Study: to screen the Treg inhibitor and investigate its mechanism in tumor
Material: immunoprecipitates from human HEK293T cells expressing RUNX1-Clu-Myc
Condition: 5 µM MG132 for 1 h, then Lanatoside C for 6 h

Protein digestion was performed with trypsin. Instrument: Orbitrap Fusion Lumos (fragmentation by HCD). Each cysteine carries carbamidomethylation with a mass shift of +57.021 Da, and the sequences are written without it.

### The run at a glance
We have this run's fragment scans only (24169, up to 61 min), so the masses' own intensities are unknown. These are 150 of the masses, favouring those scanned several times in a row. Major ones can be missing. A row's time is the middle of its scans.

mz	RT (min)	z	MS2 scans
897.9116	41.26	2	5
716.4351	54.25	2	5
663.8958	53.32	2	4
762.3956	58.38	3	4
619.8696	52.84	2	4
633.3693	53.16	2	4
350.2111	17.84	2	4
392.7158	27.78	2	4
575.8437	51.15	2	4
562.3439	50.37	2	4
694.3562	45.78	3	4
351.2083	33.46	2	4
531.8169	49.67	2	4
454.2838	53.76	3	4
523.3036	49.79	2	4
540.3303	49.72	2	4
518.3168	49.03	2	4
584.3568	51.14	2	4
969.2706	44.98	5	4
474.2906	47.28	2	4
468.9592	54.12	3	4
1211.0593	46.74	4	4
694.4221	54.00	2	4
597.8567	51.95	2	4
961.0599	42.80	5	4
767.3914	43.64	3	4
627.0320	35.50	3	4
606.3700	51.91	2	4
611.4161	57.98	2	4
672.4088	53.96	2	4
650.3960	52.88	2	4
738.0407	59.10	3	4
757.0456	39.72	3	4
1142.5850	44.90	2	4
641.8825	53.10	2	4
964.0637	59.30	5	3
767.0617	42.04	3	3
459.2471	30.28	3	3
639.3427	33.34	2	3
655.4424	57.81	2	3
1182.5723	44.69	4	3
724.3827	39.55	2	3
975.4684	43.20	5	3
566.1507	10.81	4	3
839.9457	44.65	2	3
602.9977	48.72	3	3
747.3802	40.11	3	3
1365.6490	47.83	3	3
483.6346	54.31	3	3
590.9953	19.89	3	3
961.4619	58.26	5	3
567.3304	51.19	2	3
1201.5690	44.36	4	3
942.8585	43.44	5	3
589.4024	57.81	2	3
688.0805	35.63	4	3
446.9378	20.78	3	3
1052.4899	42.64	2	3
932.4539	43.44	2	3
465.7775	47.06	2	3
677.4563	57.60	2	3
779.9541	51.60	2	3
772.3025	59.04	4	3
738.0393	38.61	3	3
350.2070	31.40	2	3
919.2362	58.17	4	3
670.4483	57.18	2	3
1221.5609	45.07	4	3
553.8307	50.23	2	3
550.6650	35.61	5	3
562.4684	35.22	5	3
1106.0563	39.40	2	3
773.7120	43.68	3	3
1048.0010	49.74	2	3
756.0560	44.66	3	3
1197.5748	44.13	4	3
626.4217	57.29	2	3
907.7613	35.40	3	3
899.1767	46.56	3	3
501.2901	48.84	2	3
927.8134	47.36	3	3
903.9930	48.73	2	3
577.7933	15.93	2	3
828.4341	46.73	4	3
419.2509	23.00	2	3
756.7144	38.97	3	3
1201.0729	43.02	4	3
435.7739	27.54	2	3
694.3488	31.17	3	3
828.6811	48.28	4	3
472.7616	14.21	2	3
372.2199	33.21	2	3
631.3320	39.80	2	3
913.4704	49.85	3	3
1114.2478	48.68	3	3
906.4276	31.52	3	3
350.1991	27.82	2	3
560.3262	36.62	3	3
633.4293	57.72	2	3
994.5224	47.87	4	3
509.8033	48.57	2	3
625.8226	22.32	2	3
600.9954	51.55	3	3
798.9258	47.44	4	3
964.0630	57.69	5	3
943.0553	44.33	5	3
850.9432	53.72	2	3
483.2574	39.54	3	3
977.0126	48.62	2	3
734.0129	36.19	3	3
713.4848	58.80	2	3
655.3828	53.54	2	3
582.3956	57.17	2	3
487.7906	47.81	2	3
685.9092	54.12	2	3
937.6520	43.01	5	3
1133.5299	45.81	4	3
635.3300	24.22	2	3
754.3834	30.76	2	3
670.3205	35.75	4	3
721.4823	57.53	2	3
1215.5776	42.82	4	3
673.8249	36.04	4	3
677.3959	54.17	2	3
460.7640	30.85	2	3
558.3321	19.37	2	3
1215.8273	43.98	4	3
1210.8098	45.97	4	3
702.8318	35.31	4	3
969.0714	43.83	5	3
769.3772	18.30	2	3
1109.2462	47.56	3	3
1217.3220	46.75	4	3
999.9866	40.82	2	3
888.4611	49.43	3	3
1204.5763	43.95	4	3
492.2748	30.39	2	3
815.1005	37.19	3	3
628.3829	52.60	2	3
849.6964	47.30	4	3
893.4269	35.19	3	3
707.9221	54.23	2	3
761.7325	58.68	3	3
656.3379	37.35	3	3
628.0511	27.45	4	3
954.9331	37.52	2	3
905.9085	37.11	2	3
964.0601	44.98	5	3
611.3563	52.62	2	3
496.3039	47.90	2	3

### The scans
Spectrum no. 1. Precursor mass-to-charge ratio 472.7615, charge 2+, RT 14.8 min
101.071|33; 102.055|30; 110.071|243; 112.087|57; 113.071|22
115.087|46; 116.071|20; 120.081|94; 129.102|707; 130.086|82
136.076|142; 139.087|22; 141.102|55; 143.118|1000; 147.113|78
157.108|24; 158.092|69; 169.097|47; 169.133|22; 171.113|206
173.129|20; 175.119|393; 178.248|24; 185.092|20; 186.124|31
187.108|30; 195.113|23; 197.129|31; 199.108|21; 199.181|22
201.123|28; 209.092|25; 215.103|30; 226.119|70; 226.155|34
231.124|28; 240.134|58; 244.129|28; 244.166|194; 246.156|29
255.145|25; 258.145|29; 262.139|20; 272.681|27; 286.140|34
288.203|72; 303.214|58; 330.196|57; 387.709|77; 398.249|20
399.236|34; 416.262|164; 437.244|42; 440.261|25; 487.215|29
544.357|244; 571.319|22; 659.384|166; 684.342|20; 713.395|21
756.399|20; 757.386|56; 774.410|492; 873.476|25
Annotated peaks: 101.07 is immonium Q; 112.09 is immonium R-NH3; 143.12 is a2; 157.11 is y1-H2O; 158.09 is y1-NH3; 171.11 is b2; 175.12 is y1; 187.11 is int VD-CO; 215.10 is int VD; 244.13 is int DK; 258.15 is a3; 272.68 is y4(2+); 286.14 is b3; 288.20 is y2; 330.20 is y5(2+); 387.71 is y6(2+); 398.25 is y3-H2O; 399.24 is y3-NH3; 416.26 is y3; 437.24 is y7(2+); 487.22 is int DDKQ; 544.36 is y4; 659.38 is y5; 756.40 is y6-H2O; 757.39 is y6-NH3; 774.41 is y6; 873.48 is y7
Proposed peptide: AVDDKQLR
ID confidence: 0.99
From: RNA-binding protein 28 (RBM28, Q9NW13)

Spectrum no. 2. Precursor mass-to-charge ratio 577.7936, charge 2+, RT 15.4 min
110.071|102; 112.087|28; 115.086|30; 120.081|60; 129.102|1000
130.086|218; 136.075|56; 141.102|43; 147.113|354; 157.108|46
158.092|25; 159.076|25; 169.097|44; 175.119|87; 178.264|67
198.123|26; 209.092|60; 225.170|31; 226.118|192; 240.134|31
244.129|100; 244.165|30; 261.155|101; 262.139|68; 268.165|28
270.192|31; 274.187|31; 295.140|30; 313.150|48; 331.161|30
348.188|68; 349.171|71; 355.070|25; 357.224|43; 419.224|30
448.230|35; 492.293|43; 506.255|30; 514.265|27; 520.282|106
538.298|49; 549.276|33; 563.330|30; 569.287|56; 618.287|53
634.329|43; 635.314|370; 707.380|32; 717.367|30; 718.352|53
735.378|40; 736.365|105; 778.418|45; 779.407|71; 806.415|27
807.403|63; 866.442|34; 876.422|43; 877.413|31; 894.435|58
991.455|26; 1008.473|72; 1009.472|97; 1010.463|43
Annotated peaks: 112.09 is immonium R-NH3; 120.08 is immonium F; 129.10 is y1-H2O; 130.09 is y1-NH3; 147.11 is y1; 226.12 is b2-H2O; 244.13 is b2; 262.14 is y2; 313.15 is b3-H2O; 331.16 is b3; 349.17 is y3; 778.42 is a7; 806.42 is b7; 807.40 is y7-NH3; 876.42 is b8-NH3; 894.44 is y8-NH3; 991.46 is b9-NH3; 1008.47 is b9
Proposed peptide: KDSRTAFSDK
ID confidence: 0.90
Also possible: KDSRTFASDK, probability 0.05
These differ by one swap of neighbours.
From: Polycystin family receptor for egg jelly (PKDREJ, Q9NTG1)

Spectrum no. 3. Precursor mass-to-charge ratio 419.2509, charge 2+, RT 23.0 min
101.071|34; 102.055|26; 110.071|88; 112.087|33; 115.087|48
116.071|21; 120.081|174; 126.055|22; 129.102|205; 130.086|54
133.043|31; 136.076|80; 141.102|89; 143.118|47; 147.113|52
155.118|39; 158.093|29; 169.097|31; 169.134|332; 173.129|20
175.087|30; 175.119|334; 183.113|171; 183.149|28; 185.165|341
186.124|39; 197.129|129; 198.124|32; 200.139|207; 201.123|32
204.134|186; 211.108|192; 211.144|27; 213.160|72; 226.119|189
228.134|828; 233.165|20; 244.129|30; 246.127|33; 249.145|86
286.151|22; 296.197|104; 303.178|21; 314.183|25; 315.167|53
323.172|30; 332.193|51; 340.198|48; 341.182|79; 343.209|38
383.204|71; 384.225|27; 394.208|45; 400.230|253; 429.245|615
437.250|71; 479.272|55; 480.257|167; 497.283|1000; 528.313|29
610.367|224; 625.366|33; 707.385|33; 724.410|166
Annotated peaks: 101.07 is immonium Q; 112.09 is immonium R-NH3; 158.09 is y1-NH3; 175.12 is y1; 183.15 is int IP-CO; 198.12 is int PQ-CO; 200.14 is a2; 211.11 is b2-NH3; 211.14 is int IP; 226.12 is int PQ; 228.13 is b2; 249.15 is y4(2+); 286.15 is y2-NH3; 303.18 is y2; 323.17 is int PPQ; 383.20 is y3-NH3; 400.23 is y3; 479.27 is y4-H2O; 480.26 is y4-NH3; 497.28 is y4; 610.37 is y5; 707.39 is y6-NH3; 724.41 is y6
Proposed peptide: INIPPQR
ID confidence: 0.99
From: Ras GTPase-activating protein-binding protein 1 (G3BP1, Q13283)

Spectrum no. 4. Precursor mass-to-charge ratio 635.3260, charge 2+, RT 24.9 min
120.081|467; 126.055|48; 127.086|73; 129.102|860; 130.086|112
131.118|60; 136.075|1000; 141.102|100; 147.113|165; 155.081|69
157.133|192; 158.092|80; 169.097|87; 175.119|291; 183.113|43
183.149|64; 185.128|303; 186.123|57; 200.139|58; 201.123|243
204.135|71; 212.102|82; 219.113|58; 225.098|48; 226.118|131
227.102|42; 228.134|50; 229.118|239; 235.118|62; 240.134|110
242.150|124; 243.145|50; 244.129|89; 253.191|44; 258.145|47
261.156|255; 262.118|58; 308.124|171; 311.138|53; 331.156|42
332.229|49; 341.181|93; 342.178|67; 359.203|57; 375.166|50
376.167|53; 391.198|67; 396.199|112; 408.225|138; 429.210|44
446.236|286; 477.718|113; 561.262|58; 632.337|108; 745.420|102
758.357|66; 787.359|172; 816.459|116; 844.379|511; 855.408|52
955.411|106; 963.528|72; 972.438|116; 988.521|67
Annotated peaks: 157.13 is a2; 158.09 is y1-NH3; 175.12 is y1; 185.13 is b2; 342.18 is y3-NH3; 359.20 is y3; 429.21 is y4-NH3; 446.24 is y4; 477.72 is y9-H2O(2+); 561.26 is y5; 787.36 is y7; 844.38 is y8; 955.41 is y9-NH3; 972.44 is y9
Proposed peptide: LAIQGPEDSPSR
ID confidence: 0.99
From: Myeloid leukemia factor 2 (MLF2, Q15773)
Probable co-eluting peptide: SGYFALGNEKGK (2+), giving 147.11 is y1; 204.14 is y2; 308.12 is b3; 332.23 is y3; 632.34 is y6; 745.42 is y7; 816.46 is y8; 963.53 is y9

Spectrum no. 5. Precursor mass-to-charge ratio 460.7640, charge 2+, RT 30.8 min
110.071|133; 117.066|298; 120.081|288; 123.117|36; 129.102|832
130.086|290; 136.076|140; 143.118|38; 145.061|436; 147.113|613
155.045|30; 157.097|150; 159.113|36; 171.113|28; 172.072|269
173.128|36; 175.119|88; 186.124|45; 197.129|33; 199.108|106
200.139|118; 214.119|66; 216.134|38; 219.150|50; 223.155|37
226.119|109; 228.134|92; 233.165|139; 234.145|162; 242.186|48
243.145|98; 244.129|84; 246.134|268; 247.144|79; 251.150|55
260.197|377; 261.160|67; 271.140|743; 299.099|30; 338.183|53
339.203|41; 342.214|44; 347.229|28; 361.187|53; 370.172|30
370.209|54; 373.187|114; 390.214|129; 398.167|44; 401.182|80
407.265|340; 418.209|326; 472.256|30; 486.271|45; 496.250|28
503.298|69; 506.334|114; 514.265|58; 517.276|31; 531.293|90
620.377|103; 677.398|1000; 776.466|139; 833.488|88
Annotated peaks: 117.07 is a2; 120.08 is immonium F; 129.10 is y1-H2O; 130.09 is y1-NH3; 145.06 is b2; 147.11 is y1; 157.10 is int GV; 172.07 is int GN; 186.12 is int NV-CO; 214.12 is int NV; 216.13 is a3; 219.15 is int VF-CO; 226.12 is b3-H2O; 233.17 is int FI-CO; 242.19 is y2-H2O; 244.13 is b3; 247.14 is int VF; 260.20 is y2; 261.16 is int FI; 271.14 is int VGN; 339.20 is y6(2+); 361.19 is int NVF; 370.21 is int VGNV; 398.17 is b5-NH3; 407.27 is y3; 418.21 is int GNVF; 486.27 is a6; 496.25 is b6-H2O; 506.33 is y4; 514.27 is b6; 620.38 is y5; 677.40 is y6; 776.47 is y7; 833.49 is y8
Proposed peptide: SGVGNVFIK
ID confidence: 0.99
From: Polyadenylate-binding protein 4 (PABPC4, Q13310) (or a close relative)

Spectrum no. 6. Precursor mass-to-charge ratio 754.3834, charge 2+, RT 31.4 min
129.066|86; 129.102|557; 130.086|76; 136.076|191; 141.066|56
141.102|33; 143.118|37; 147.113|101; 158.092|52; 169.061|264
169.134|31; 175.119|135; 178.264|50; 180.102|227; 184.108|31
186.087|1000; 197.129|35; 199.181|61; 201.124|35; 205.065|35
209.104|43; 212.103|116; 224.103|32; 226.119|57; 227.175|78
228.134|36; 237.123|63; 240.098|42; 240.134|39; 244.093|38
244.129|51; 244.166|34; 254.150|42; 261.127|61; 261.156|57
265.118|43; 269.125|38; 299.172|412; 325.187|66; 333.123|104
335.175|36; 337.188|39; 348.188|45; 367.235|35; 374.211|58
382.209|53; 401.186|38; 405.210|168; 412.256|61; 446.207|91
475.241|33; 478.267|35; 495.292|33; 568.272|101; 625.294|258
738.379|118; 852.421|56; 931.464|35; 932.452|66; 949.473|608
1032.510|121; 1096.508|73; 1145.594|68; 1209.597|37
Annotated peaks: 129.10 is y1-H2O; 130.09 is y1-NH3; 136.08 is immonium Y; 147.11 is y1; 158.09 is a2; 169.06 is b2-NH3; 184.11 is int PN-CO; 186.09 is b2; 199.18 is int IL-CO; 212.10 is int PN; 227.18 is int IL; 228.13 is int NI; 244.13 is y2-NH3; 261.13 is int LM[Oxidation]; 261.16 is y2; 299.17 is b3; 325.19 is int PNI; 348.19 is y3; 374.21 is int ILM[Oxidation]; 382.21 is int PNIG; 405.21 is y4; 412.26 is b4; 475.24 is y9(2+); 495.29 is b5-CH4SO; 568.27 is y5; 625.29 is y6; 738.38 is y7; 852.42 is y8; 931.46 is y9-H2O; 932.45 is y9-NH3; 949.47 is y9; 1032.51 is y10-CH4SO; 1096.51 is y10; 1145.59 is y11-CH4SO; 1209.60 is y11
Proposed peptide: GQILM[Oxidation]PNIGYGSNK
ID confidence: 0.99
From: Large ribosomal subunit protein eL32 (RPL32, P62910)

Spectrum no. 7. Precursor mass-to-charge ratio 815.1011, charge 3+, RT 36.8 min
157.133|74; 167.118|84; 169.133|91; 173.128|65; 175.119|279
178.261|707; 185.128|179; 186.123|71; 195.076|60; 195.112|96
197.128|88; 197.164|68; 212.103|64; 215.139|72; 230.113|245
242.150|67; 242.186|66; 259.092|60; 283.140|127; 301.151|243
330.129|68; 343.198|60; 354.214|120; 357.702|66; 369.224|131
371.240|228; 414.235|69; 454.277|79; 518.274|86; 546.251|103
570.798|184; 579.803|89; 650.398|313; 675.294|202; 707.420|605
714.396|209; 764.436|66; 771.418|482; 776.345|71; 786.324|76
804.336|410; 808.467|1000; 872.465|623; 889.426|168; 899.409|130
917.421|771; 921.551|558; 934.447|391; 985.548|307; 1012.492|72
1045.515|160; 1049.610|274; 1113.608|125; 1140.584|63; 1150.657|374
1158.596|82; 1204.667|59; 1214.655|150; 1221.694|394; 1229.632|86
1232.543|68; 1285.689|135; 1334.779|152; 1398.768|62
Annotated peaks: 157.13 is int LA-CO; 169.13 is int PV-CO; 175.12 is y1; 185.13 is int LA; 186.12 is b2; 197.13 is int PV; 212.10 is int TQ-H2O; 215.14 is int LT; 230.11 is int TQ; 242.15 is int QL; 242.19 is int LK; 259.09 is int EE; 283.14 is b3-H2O; 301.15 is b3; 330.13 is int AEE; 343.20 is int TQL; 354.21 is y3-NH3; 357.70 is y6(2+); 371.24 is y3; 414.24 is int LATQ; 454.28 is y4-CH4SO; 518.27 is y4; 546.25 is b6; 570.80 is b11-H2O(2+); 579.80 is b11(2+); 650.40 is y6-CH4SO; 675.29 is b7; 707.42 is y7-CH4SO; 714.40 is y6; 771.42 is y7; 776.35 is a8; 786.32 is b8-H2O; 804.34 is b8; 808.47 is y8-CH4SO; 872.47 is y8; 889.43 is a9; 899.41 is b9-H2O; 917.42 is b9; 921.55 is y9-CH4SO; 985.55 is y9; 1045.52 is b10; 1049.61 is y10-CH4SO; 1113.61 is y10; 1140.58 is b11-H2O; 1150.66 is y11-CH4SO; 1158.60 is b11; 1214.66 is y11; 1221.69 is y12-CH4SO; 1229.63 is b12; 1285.69 is y12; 1334.78 is y13-CH4SO; 1398.77 is y13
Proposed peptide: KGDSSAEELKLATQLTGPVM[Oxidation]PVR
ID confidence: 0.99
From: Large ribosomal subunit protein eL13 (RPL13, P26373)

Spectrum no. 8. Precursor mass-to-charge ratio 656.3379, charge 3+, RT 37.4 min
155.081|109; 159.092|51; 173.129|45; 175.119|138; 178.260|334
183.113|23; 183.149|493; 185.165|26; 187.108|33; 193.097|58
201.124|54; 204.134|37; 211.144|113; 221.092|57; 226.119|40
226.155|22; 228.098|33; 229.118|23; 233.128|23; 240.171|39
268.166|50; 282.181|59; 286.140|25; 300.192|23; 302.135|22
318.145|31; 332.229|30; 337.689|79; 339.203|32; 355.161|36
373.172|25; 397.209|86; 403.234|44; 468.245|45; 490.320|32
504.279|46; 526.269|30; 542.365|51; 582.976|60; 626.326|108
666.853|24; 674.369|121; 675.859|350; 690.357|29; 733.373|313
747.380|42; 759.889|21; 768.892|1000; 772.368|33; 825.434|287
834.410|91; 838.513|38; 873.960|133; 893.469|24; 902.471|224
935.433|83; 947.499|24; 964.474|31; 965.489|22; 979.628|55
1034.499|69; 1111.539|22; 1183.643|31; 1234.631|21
Annotated peaks: 155.08 is int GP; 173.13 is int SI-CO; 175.12 is y1; 183.11 is int SI-H2O; 183.15 is int PI-CO; 187.11 is int VS; 193.10 is a2; 201.12 is int SI; 211.14 is int PI; 221.09 is b2; 268.17 is int GPI; 282.18 is int PIA; 286.14 is int ADV; 300.19 is int VSI; 302.14 is int DVS; 318.15 is b3; 337.69 is y5(2+); 339.20 is int GPIA; 373.17 is int ADVS; 397.21 is int PIAD; 526.27 is y8(2+); 582.98 is y15(3+); 626.33 is y10(2+); 666.85 is y11-H2O(2+); 674.37 is y5; 675.86 is y11(2+); 733.37 is y12(2+); 759.89 is y13-H2O(2+); 768.89 is y13(2+); 772.37 is y6-NH3; 825.43 is y14(2+); 873.96 is y15(2+); 893.47 is y16-H2O(2+); 902.47 is y16(2+); 935.43 is y7-NH3; 1034.50 is y8-NH3
Proposed peptide: YGPIADVSIVYDQQSRR
ID confidence: 0.99
From: Transformer-2 protein homolog beta (TRA2B, P62995)

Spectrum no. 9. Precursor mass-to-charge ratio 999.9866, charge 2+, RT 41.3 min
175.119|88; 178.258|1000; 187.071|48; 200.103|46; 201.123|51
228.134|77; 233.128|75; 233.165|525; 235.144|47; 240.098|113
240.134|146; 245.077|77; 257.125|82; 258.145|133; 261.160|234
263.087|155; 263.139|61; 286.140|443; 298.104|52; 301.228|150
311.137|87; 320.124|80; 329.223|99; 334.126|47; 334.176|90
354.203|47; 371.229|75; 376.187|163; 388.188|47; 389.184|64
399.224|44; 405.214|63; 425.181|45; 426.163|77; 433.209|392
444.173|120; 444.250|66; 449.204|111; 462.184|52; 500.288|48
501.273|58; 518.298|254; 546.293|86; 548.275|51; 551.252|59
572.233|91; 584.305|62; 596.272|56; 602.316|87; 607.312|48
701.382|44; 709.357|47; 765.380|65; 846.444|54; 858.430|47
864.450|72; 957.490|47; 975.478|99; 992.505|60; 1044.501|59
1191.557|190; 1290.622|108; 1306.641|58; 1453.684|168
Annotated peaks: 233.17 is a2; 240.13 is int GTV-H2O; 245.08 is y2-H2O; 258.15 is int GTV; 261.16 is b2; 263.09 is y2; 286.14 is int LDG; 334.13 is y3; 334.18 is int GIY; 376.19 is b3; 399.22 is int LDGI; 405.21 is a4; 433.21 is b4; 444.17 is y4-H2O; 449.20 is int DGIY; 462.18 is y4; 518.30 is a5; 546.29 is b5; 572.23 is y5-H2O; 709.36 is b6; 975.48 is y9; 1191.56 is y11; 1290.62 is y12; 1453.68 is y13
Proposed peptide: FLDGIYVSEKGTVQQADE
ID confidence: 0.99
From: Large ribosomal subunit protein uL6 (RPL9, P32969)

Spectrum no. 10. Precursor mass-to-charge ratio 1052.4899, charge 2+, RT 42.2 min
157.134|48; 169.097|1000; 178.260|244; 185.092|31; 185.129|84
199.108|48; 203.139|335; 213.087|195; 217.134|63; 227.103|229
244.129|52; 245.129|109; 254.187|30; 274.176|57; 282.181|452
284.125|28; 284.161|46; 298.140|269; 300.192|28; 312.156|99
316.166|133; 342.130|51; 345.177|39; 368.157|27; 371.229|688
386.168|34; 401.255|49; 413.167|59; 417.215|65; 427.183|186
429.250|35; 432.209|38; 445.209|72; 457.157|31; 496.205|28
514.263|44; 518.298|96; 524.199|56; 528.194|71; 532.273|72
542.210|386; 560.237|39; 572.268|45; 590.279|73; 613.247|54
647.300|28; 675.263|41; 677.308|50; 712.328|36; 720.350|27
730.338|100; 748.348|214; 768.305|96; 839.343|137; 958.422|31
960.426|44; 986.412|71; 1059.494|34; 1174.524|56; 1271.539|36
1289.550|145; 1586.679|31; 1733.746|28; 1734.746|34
Annotated peaks: 185.13 is y2-H2O; 203.14 is y2; 274.18 is y3; 282.18 is int PAL; 284.13 is int APD; 298.14 is int PEA; 312.16 is int PDV; 316.17 is int AFP; 342.13 is int DPE; 345.18 is b3; 371.23 is y4; 413.17 is int DPEA; 427.18 is int PDVD; 429.25 is int FPAL; 432.21 is b4; 445.21 is int PEAF; 457.16 is int DDPE; 518.30 is y5; 542.21 is int PDVDD; 572.27 is b6-H2O; 590.28 is b6; 677.31 is b7; 720.35 is a8; 730.34 is b8-H2O; 748.35 is b8; 960.43 is b10; 1059.49 is b11; 1174.52 is b12; 1271.54 is b13-H2O; 1289.55 is b13; 1586.68 is b16; 1733.75 is b17; 1734.75 is b17 isotope
Proposed peptide: TDKSSASAPDVDDPEAFPALA
ID confidence: 0.99
From: SERPINE1 mRNA-binding protein 1 (SERBP1, Q8NC51)

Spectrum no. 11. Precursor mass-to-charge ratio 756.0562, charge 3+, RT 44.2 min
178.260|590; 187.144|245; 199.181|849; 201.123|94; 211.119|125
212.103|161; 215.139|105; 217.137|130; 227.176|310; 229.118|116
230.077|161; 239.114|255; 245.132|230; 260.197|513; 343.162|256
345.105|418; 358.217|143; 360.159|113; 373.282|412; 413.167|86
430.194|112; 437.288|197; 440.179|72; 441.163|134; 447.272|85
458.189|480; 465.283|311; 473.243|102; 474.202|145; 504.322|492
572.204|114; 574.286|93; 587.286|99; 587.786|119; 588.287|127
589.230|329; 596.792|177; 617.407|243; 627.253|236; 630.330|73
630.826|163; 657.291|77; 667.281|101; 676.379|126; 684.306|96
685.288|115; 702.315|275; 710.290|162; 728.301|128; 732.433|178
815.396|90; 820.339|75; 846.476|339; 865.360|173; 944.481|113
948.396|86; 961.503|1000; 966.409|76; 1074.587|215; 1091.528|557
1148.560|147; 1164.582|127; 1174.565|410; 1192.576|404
Annotated peaks: 187.14 is y3(2+); 199.18 is a2; 201.12 is int LD-CO; 211.12 is int TH-CO; 212.10 is int PN; 215.14 is int IT; 217.14 is int IM-CO; 227.18 is b2; 229.12 is int LD; 230.08 is int DN; 239.11 is int TH; 245.13 is int IM; 260.20 is y2; 343.16 is int LDN; 345.11 is int DND; 358.22 is int IML; 360.16 is int DIM; 373.28 is y3; 437.29 is a4; 447.27 is b4-H2O; 458.19 is int LDND; 465.28 is b4; 473.24 is int DIML; 474.20 is int NDIM; 504.32 is y4; 587.79 is b11-H2O(2+); 588.29 is b11-H2O(2+) isotope; 596.79 is b11(2+); 617.41 is y5; 627.25 is int PNFNGN[Ammonia-loss]; 676.38 is b6; 732.43 is y6; 846.48 is y7; 944.48 is y8-NH3; 961.50 is y8; 1074.59 is y9; 1091.53 is b10; 1164.58 is a11; 1174.57 is b11-H2O; 1192.58 is b11
Proposed peptide: IITHPNFNGN[Ammonia-loss]TLDNDIMLIK
ID confidence: 0.35
Also possible: IITHPNFN[Ammonia-loss]GNTLDNDIMLIK, probability 0.35
The site of the modification is ambiguous.
From: Trypsin (P00761, Sus scrofa), a common contaminant, if the peptide is right

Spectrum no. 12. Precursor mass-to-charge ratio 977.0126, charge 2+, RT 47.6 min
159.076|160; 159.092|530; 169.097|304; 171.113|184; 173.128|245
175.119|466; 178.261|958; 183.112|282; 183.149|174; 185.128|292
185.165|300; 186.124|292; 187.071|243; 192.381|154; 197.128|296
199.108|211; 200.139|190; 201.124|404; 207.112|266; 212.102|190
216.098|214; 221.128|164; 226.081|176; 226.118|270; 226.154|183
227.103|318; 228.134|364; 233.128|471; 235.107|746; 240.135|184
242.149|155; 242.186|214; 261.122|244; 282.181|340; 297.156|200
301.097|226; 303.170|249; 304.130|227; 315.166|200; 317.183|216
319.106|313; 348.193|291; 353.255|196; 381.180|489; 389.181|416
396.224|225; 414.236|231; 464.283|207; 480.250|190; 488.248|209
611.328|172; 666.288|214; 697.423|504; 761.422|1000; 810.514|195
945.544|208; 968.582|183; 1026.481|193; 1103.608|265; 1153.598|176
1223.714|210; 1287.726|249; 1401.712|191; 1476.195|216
Annotated peaks: 207.11 is a2; 235.11 is b2; 282.18 is int ALP; 301.10 is int CSA-H2O; 317.18 is y3-CH4SO; 319.11 is int CSA; 348.19 is b3; 381.18 is y3; 480.25 is y4; 666.29 is b6; 697.42 is y7-CH4SO; 761.42 is y7; 945.54 is y9; 968.58 is y10-CH4SO; 1103.61 is y11; 1287.73 is y13
Proposed peptide: YAICSALAASALPALVM[Oxidation]SK
ID confidence: 0.90
From: Large ribosomal subunit protein uL4 (RPL4, P36578)

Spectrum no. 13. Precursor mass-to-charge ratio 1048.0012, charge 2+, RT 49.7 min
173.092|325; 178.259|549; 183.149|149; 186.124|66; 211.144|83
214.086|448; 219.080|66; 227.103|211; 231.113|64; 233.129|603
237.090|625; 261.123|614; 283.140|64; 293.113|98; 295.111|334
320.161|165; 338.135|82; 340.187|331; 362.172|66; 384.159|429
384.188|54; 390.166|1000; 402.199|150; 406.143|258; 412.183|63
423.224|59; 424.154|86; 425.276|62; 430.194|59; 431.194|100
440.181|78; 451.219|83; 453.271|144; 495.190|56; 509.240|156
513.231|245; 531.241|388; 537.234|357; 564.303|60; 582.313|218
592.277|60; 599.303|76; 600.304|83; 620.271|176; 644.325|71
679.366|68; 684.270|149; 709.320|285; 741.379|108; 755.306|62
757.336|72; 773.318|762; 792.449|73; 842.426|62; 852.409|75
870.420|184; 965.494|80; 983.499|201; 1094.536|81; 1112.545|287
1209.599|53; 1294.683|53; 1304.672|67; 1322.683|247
Annotated peaks: 173.09 is y2-CH4SO; 219.08 is y2-H2O; 237.09 is y2; 320.16 is y3-CH4SO; 340.19 is int PEL; 384.16 is y3; 384.19 is b4-H2O; 390.17 is int PYE; 402.20 is b4; 406.14 is int EFM[Oxidation]-H2O; 424.15 is int EFM[Oxidation]; 430.19 is int N[Deamidated]GKE; 440.18 is int YEF; 453.27 is int PELL; 495.19 is y4-H2O; 513.23 is b5-H2O; 531.24 is b5; 537.23 is int PYEF; 582.31 is int PELLE; 600.30 is int PIPYE; 679.37 is int PELLEP; 684.27 is int PYEFM[Oxidation]; 709.32 is y6-CH4SO; 755.31 is y6-H2O; 757.34 is b7; 773.32 is y6; 842.43 is a8; 852.41 is b8-H2O; 870.42 is b8; 965.49 is b9-H2O; 983.50 is b9; 1094.54 is b10-H2O; 1112.55 is b10; 1209.60 is b11; 1294.68 is a12; 1304.67 is b12-H2O; 1322.68 is b12
Proposed peptide: TN[Deamidated]GKEPELLEPIPYEFM[Oxidation]A
ID confidence: 0.80
From: Large ribosomal subunit protein eL21 (RPL21, P46778), if the peptide is right

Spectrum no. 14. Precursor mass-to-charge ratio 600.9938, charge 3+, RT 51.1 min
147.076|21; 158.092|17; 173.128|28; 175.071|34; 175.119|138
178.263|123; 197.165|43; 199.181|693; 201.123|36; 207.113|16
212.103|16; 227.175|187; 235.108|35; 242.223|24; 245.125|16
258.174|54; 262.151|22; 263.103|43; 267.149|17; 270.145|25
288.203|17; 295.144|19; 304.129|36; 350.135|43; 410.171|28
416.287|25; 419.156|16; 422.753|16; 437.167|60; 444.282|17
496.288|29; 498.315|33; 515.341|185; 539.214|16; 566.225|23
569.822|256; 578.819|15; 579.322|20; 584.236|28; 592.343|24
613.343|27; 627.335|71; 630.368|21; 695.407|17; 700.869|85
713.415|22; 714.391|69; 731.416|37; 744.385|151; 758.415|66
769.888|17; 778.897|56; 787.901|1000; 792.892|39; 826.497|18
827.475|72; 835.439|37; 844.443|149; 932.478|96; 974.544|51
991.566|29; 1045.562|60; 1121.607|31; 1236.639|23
Annotated peaks: 147.08 is int SS-CO; 158.09 is y1-NH3; 173.13 is int LS-CO; 175.07 is int SS; 175.12 is y1; 199.18 is a2; 201.12 is int LS; 207.11 is int SF-CO; 227.18 is b2; 235.11 is int SF; 258.17 is y4(2+); 263.10 is int FD; 267.15 is int FF-CO; 288.20 is y2; 295.14 is int FF; 350.14 is int SFD; 410.17 is int FDF; 422.75 is y7(2+); 437.17 is int SSFD; 496.29 is y8(2+); 498.32 is y4-NH3; 515.34 is y4; 569.82 is y9(2+); 613.34 is y5-NH3; 627.34 is y10(2+); 630.37 is y5; 700.87 is y11(2+); 714.39 is y6-NH3; 731.42 is y6; 744.39 is y12(2+); 778.90 is y13-H2O(2+); 787.90 is y13(2+); 826.50 is y7-H2O; 827.48 is y7-NH3; 835.44 is y14-H2O(2+); 844.44 is y14(2+); 974.54 is y8-NH3; 991.57 is y8; 1121.61 is y9-NH3; 1236.64 is y10-NH3
Proposed peptide: LLSSFDFFLTDARIR
ID confidence: 0.99
From: Ribosomal L1 domain-containing protein 1 (RSL1D1, O76021)

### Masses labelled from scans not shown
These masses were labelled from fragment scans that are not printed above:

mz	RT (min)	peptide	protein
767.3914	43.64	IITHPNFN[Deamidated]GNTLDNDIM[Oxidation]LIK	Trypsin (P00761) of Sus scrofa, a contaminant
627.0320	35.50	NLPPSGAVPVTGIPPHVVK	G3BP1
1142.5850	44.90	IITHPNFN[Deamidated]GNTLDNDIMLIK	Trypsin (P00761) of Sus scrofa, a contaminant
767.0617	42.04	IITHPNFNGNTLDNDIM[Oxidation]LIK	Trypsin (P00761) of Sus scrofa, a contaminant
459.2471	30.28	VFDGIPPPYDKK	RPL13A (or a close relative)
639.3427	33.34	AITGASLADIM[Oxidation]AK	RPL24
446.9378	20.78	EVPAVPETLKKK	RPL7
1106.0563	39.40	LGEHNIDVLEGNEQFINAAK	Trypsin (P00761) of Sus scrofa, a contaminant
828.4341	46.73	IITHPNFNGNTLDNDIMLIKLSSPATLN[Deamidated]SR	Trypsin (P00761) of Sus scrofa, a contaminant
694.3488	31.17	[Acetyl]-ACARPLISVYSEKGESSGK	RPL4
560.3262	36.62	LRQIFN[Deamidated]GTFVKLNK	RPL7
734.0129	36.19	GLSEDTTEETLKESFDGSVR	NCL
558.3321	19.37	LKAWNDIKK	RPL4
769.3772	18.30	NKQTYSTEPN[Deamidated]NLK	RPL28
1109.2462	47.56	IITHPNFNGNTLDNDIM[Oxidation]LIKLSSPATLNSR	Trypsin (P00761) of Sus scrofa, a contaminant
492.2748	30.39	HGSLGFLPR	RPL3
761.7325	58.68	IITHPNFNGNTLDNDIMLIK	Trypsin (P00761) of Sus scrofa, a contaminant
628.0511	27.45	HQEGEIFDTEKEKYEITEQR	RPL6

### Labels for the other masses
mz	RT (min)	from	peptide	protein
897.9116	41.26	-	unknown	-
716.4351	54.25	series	likely a PEG-type polymer or detergent, in a series 44.026 Da apart in neutral mass	-
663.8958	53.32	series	likely a PEG-type polymer or detergent, in a series 44.026 Da apart in neutral mass	-
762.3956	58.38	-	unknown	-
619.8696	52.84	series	likely a PEG-type polymer or detergent, in a series 44.026 Da apart in neutral mass	-
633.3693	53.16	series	likely a PEG-type polymer or detergent, in a series 44.026 Da apart in neutral mass	-
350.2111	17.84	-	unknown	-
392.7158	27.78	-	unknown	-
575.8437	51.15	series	likely a PEG-type polymer or detergent, in a series 44.026 Da apart in neutral mass	-
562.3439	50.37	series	likely a PEG-type polymer or detergent, in a series 44.026 Da apart in neutral mass	-
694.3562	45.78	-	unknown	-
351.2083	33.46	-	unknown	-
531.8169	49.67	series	likely a PEG-type polymer or detergent, in a series 44.026 Da apart in neutral mass	-
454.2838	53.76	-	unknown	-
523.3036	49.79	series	likely a PEG-type polymer or detergent, in a series 44.026 Da apart in neutral mass	-
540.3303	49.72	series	likely a PEG-type polymer or detergent, in a series 44.026 Da apart in neutral mass	-
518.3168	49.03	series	likely a PEG-type polymer or detergent, in a series 44.026 Da apart in neutral mass	-
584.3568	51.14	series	likely a PEG-type polymer or detergent, in a series 44.026 Da apart in neutral mass	-
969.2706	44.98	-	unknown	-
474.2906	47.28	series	likely a PEG-type polymer or detergent, in a series 44.026 Da apart in neutral mass	-
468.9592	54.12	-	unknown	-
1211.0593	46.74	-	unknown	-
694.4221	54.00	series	likely a PEG-type polymer or detergent, in a series 44.026 Da apart in neutral mass	-
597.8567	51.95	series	likely a PEG-type polymer or detergent, in a series 44.026 Da apart in neutral mass	-
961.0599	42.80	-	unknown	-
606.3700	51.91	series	likely a PEG-type polymer or detergent, in a series 44.026 Da apart in neutral mass	-
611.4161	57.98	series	likely a PEG-type polymer or detergent, in a series 44.026 Da apart in neutral mass	-
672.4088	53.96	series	likely a PEG-type polymer or detergent, in a series 44.026 Da apart in neutral mass	-
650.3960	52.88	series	likely a PEG-type polymer or detergent, in a series 44.026 Da apart in neutral mass	-
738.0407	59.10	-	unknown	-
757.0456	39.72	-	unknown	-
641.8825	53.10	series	likely a PEG-type polymer or detergent, in a series 44.026 Da apart in neutral mass	-
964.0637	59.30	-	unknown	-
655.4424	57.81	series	likely a PEG-type polymer or detergent, in a series 44.026 Da apart in neutral mass	-
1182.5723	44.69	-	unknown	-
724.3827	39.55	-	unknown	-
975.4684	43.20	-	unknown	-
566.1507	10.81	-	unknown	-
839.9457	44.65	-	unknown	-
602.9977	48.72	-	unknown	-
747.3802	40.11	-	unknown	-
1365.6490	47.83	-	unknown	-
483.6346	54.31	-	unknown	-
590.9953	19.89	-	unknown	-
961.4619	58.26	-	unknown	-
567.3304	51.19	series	likely a PEG-type polymer or detergent, in a series 44.026 Da apart in neutral mass	-
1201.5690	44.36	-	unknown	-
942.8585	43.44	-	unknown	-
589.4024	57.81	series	likely a PEG-type polymer or detergent, in a series 44.026 Da apart in neutral mass	-
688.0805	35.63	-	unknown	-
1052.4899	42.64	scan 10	TDKSSASAPDVDDPEAFPALA	SERBP1
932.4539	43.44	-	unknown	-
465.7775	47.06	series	likely a PEG-type polymer or detergent, in a series 44.026 Da apart in neutral mass	-
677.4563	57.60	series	likely a PEG-type polymer or detergent, in a series 44.026 Da apart in neutral mass	-
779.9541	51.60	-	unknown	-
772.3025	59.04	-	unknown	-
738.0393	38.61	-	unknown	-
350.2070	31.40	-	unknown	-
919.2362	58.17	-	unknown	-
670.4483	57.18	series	likely a PEG-type polymer or detergent, in a series 44.026 Da apart in neutral mass	-
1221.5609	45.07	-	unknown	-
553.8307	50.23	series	likely a PEG-type polymer or detergent, in a series 44.026 Da apart in neutral mass	-
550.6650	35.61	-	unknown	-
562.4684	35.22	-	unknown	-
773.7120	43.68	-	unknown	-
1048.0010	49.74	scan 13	TN[Deamidated]GKEPELLEPIPYEFM[Oxidation]A (uncertain)	RPL21, if the peptide is right
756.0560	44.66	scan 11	IITHPNFNGN[Ammonia-loss]TLDNDIMLIK (only a guess)	Trypsin (P00761) of Sus scrofa, a contaminant, if the peptide is right
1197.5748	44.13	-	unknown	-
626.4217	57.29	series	likely a PEG-type polymer or detergent, in a series 44.026 Da apart in neutral mass	-
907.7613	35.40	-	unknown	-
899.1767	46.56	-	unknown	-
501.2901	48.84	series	likely a PEG-type polymer or detergent, in a series 44.026 Da apart in neutral mass	-
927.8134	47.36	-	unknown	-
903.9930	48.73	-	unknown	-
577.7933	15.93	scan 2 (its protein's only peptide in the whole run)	KDSRTAFSDK	PKDREJ (rests on one peptide)
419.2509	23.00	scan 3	INIPPQR	G3BP1
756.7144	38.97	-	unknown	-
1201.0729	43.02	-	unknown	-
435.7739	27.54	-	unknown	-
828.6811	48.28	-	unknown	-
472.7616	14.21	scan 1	AVDDKQLR	RBM28
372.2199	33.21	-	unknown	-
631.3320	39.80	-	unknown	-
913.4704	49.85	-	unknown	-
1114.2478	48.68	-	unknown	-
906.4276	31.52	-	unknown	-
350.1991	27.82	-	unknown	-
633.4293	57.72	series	likely a PEG-type polymer or detergent, in a series 44.026 Da apart in neutral mass	-
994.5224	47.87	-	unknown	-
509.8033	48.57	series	likely a PEG-type polymer or detergent, in a series 44.026 Da apart in neutral mass	-
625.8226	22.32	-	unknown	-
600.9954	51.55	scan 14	LLSSFDFFLTDARIR	RSL1D1
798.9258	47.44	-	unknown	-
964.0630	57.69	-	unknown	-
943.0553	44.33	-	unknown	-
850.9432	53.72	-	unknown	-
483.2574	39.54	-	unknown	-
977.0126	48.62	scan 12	YAICSALAASALPALVM[Oxidation]SK	RPL4
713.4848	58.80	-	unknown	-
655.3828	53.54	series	likely a PEG-type polymer or detergent, in a series 44.026 Da apart in neutral mass	-
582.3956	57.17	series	likely a PEG-type polymer or detergent, in a series 44.026 Da apart in neutral mass	-
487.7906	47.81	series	likely a PEG-type polymer or detergent, in a series 44.026 Da apart in neutral mass	-
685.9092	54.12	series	likely a PEG-type polymer or detergent, in a series 44.026 Da apart in neutral mass	-
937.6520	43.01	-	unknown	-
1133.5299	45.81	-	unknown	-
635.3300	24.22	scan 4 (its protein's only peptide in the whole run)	LAIQGPEDSPSR	MLF2 (rests on one peptide)
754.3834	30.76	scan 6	GQILM[Oxidation]PNIGYGSNK	RPL32
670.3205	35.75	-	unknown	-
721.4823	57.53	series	likely a PEG-type polymer or detergent, in a series 44.026 Da apart in neutral mass	-
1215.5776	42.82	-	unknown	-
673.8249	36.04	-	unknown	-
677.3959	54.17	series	likely a PEG-type polymer or detergent, in a series 44.026 Da apart in neutral mass	-
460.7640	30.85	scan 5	SGVGNVFIK	PABPC4 (or a close relative)
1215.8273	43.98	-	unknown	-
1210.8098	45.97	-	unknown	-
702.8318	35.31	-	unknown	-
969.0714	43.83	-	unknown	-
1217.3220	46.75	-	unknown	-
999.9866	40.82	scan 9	FLDGIYVSEKGTVQQADE	RPL9
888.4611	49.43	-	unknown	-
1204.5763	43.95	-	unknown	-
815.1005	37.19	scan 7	KGDSSAEELKLATQLTGPVM[Oxidation]PVR	RPL13
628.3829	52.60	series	likely a PEG-type polymer or detergent, in a series 44.026 Da apart in neutral mass	-
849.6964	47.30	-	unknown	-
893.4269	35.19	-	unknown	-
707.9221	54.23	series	likely a PEG-type polymer or detergent, in a series 44.026 Da apart in neutral mass	-
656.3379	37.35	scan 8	YGPIADVSIVYDQQSRR	TRA2B
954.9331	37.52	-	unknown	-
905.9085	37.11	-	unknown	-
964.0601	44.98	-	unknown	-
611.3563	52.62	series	likely a PEG-type polymer or detergent, in a series 44.026 Da apart in neutral mass	-
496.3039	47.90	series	likely a PEG-type polymer or detergent, in a series 44.026 Da apart in neutral mass	-

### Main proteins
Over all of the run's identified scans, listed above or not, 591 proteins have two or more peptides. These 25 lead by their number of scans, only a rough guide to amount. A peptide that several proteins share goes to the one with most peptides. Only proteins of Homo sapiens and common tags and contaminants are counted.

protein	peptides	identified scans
Large ribosomal subunit protein uL4 (RPL4, P36578)	74	198
Nucleophosmin (NPM1, P06748)	40	134
Trypsin (P00761, Sus scrofa), a common contaminant	27	131
Large ribosomal subunit protein uL3 (RPL3, P39023)	56	109
Large ribosomal subunit protein uL30 (RPL7, P18124)	45	108
Nucleolin (NCL, P19338)	53	99
Heterogeneous nuclear ribonucleoprotein M (HNRNPM, P52272)	59	96
Large ribosomal subunit protein uL2 (RPL8, P62917)	39	80
Large ribosomal subunit protein eL6 (RPL6, Q02878)	37	80
Large ribosomal subunit protein eL8 (RPL7A, P62424)	41	78
Poly [ADP-ribose] polymerase 1 (PARP1, P09874)	50	77
Probable ATP-dependent RNA helicase DDX5 (DDX5, P17844)	49	72
Nucleolar RNA helicase 2 (DDX21, Q9NR30)	46	72
Large ribosomal subunit protein uL18 (RPL5, P46777)	28	72
Large ribosomal subunit protein eL13 (RPL13, P26373)	37	71
Large ribosomal subunit protein uL10 (RPLP0, P05388)	32	68
Small ribosomal subunit protein eS1 (RPS3A, P61247)	41	67
ATP-dependent RNA helicase A (DHX9, Q08211)	47	65
Actin, cytoplasmic 2 (ACTG1, P63261)	36	65
Albumin (ALB, P02769, Bos taurus), a common contaminant	39	64
Insulin-like growth factor 2 mRNA-binding protein 1 (IGF2BP1, Q9NZI8)	40	62
Myb-binding protein 1A (MYBBP1A, Q9BQG0)	47	61
Heterogeneous nuclear ribonucleoprotein U (HNRNPU, Q00839)	35	61
Myosin-9 (MYH9, P35579)	49	60
Large ribosomal subunit protein uL16 (RPL10, P27635)	34	60